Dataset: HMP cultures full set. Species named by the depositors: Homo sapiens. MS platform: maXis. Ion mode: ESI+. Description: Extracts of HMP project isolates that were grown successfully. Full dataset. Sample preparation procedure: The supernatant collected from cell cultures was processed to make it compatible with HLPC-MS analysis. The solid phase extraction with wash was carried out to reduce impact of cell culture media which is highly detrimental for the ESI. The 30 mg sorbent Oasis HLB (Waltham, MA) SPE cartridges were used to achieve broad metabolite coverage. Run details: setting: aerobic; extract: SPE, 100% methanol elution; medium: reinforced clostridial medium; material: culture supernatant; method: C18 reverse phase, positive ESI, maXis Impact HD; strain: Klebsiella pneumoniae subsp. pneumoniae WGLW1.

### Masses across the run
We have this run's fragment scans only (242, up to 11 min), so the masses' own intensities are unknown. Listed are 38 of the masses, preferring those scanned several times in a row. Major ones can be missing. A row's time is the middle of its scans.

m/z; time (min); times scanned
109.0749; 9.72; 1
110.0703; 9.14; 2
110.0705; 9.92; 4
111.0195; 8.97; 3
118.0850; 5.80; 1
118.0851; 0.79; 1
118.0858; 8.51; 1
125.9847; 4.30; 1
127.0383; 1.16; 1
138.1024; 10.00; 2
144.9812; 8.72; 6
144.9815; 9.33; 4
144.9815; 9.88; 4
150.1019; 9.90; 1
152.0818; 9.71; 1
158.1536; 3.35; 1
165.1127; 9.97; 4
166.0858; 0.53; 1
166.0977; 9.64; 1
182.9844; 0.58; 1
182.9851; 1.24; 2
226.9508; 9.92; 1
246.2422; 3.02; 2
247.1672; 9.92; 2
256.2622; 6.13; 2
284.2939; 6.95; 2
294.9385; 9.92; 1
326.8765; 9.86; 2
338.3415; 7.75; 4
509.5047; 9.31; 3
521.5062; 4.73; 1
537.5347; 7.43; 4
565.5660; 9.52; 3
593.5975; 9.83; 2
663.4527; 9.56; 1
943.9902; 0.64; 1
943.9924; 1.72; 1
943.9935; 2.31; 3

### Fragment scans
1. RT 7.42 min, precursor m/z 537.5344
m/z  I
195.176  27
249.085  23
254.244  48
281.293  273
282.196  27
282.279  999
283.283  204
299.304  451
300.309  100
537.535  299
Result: Tentatively N-[2-(hexadecanoylamino)ethyl]hexadecanamide, CCCCCCCCCCCCCCCC(=O)NCCNC(=O)CCCCCCCCCCCCCCC or a related isomer (C34H68N2O2, [M+H]+). Likely class: Fatty Acyls.
Peak formulas, by exact mass: 281.293 = C18H37N2+ | 282.279 = C18H36NO+ | 299.304 = C18H39N2O+ | 537.535 = C34H69N2O2+ (precursor)

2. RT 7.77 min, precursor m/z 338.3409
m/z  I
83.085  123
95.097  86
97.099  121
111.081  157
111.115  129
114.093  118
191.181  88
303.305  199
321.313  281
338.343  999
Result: Likely formula C22H43NO ([M+H]+, ion C22H44NO+).

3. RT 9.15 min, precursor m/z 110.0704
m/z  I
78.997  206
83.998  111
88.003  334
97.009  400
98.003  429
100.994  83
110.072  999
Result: Likely formula C5H7N3 ([M+H]+, ion C5H8N3+).

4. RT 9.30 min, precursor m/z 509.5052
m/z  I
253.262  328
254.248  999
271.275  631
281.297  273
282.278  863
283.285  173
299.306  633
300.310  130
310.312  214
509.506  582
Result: Likely formula C32H64N2O2 ([M+H]+, ion C32H65N2O2+).
Structure candidates for C32H64N2O2 [M+H]+, most likely first: N-[2-(tetradecanoylamino)ethyl]hexadecanamide, CCCCCCCCCCCCCCCC(=O)NCCNC(=O)CCCCCCCCCCCCC (50%) | something else (50%)
Peak formulas, by exact mass: 253.262 = C16H33N2+ | 254.248 = C16H32NO+ | 271.275 = C16H35N2O+ | 282.278 = C18H36NO+ | 299.306 = C18H39N2O+ | 310.312 = C20H40NO+ | 509.506 = C32H65N2O2+ (precursor)

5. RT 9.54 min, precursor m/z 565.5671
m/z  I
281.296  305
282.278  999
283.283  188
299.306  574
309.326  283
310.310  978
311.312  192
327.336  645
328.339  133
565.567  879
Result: Likely N-[2-(hexadecanoylamino)ethyl]octadecanamide, CCCCCCCCCCCCCCCCCC(=O)NCCNC(=O)CCCCCCCCCCCCCCC or a close isomer (C36H72N2O2, [M+H]+).
Peak formulas, by exact mass: 281.296 = C18H37N2+ | 282.278 = C18H36NO+ | 299.306 = C18H39N2O+ | 309.326 = C20H41N2+ | 310.310 = C20H40NO+ | 327.336 = C20H43N2O+ | 565.567 = C36H73N2O2+ (precursor)

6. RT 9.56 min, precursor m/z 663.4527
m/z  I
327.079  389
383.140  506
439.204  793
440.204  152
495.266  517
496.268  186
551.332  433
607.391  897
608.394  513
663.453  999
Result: C42H63O4P, [M+H]+: Tris(2,4-di-tert-butylphenyl)phosphate or an isomer (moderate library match). CC(C)(C)c1cc(C(C)(C)C)ccc1OP(=O)(Oc1ccc(C(C)(C)C)cc1C(C)(C)C)Oc1ccc(C(C)(C)C)cc1C(C)(C)C.
Peak formulas, by exact mass: 383.140 = C22H24O4P+ | 439.204 = C26H32O4P+ | 495.266 = C30H40O4P+ | 607.391 = C38H56O4P+ loss of C4H8 | 608.394 = C38H57O4P+• | 663.453 = C42H64O4P+ (precursor)

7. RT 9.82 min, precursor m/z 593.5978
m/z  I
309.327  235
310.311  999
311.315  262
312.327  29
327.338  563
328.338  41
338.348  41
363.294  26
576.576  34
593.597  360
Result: Likely CCCCCCCCCCCCCCCCCC(=O)NCCNC(=O)CCCCCCCCCCCCCCCCC or a close isomer (C38H76N2O2, [M+H]+). Likely class: Fatty Acyls.
Peak formulas, by exact mass: 309.327 = C20H41N2+ | 310.311 = C20H40NO+ | 327.338 = C20H43N2O+ | 593.597 = C38H77N2O2+ (precursor)

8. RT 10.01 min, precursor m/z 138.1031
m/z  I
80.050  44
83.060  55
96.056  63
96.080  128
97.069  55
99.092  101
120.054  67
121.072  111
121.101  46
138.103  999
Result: Likely formula C7H11N3 ([M+H]+, ion C7H12N3+).
Peak formulas, by exact mass: 80.050 = C5H6N+ loss of C2H6N2 | 83.060 = C4H7N2+ loss of C3H5N | 96.056 = C4H6N3+ loss of C3H6 | 96.080 = C6H10N+ loss of CH2N2 | 99.092 = C5H11N2+ loss of C2HN | 138.103 = C7H12N3+ (precursor)

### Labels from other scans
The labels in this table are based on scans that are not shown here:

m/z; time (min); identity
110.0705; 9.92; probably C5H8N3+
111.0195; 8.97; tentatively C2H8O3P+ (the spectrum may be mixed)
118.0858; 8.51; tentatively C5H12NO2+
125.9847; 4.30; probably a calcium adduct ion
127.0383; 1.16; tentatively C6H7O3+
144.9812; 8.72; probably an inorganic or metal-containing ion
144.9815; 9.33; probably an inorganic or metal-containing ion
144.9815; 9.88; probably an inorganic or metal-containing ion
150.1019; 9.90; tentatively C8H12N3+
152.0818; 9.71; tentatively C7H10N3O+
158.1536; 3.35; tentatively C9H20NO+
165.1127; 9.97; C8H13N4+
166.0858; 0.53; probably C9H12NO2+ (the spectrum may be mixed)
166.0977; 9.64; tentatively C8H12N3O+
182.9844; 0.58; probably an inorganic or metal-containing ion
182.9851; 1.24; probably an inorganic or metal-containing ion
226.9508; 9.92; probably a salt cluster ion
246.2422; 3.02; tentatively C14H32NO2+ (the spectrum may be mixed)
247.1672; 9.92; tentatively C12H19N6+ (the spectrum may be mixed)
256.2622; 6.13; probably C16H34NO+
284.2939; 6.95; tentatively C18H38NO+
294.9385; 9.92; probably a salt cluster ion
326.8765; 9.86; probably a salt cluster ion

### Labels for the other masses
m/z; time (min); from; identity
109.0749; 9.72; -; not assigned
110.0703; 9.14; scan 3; probably C5H7N3 [M+H]+
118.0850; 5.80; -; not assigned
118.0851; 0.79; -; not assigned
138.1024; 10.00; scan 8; probably C7H11N3 [M+H]+
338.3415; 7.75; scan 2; probably C22H43NO [M+H]+
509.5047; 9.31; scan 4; probably C32H64N2O2 [M+H]+
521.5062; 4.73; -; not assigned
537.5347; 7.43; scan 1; tentatively N-[2-(hexadecanoylamino)ethyl]hexadecanamide or an isomer, C34H68N2O2 [M+H]+, usually a lab contaminant
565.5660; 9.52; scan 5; likely N-[2-(hexadecanoylamino)ethyl]octadecanamide or an isomer, C36H72N2O2 [M+H]+, usually a lab contaminant
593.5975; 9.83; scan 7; likely CCCCCCCCCCCCCCCCCC(=O)NCCNC(=O)CCCCCCCCCCCCCCCCC or an isomer, C38H76N2O2 [M+H]+, usually a lab contaminant
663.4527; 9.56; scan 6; tentatively Tris(2,4-di-tert-butylphenyl)phosphate or an isomer, C42H63O4P [M+H]+, usually a lab contaminant
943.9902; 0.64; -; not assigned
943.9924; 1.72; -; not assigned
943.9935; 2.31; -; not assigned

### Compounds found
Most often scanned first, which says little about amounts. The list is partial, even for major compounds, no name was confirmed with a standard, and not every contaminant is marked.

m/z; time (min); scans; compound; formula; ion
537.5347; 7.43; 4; tentatively N-[2-(hexadecanoylamino)ethyl]hexadecanamide or an isomer, usually a lab contaminant; C34H68N2O2; [M+H]+
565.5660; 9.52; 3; likely N-[2-(hexadecanoylamino)ethyl]octadecanamide or an isomer, usually a lab contaminant; C36H72N2O2; [M+H]+
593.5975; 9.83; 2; likely CCCCCCCCCCCCCCCCCC(=O)NCCNC(=O)CCCCCCCCCCCCCCCCC or an isomer, usually a lab contaminant; C38H76N2O2; [M+H]+
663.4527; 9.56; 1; tentatively Tris(2,4-di-tert-butylphenyl)phosphate or an isomer, usually a lab contaminant; C42H63O4P; [M+H]+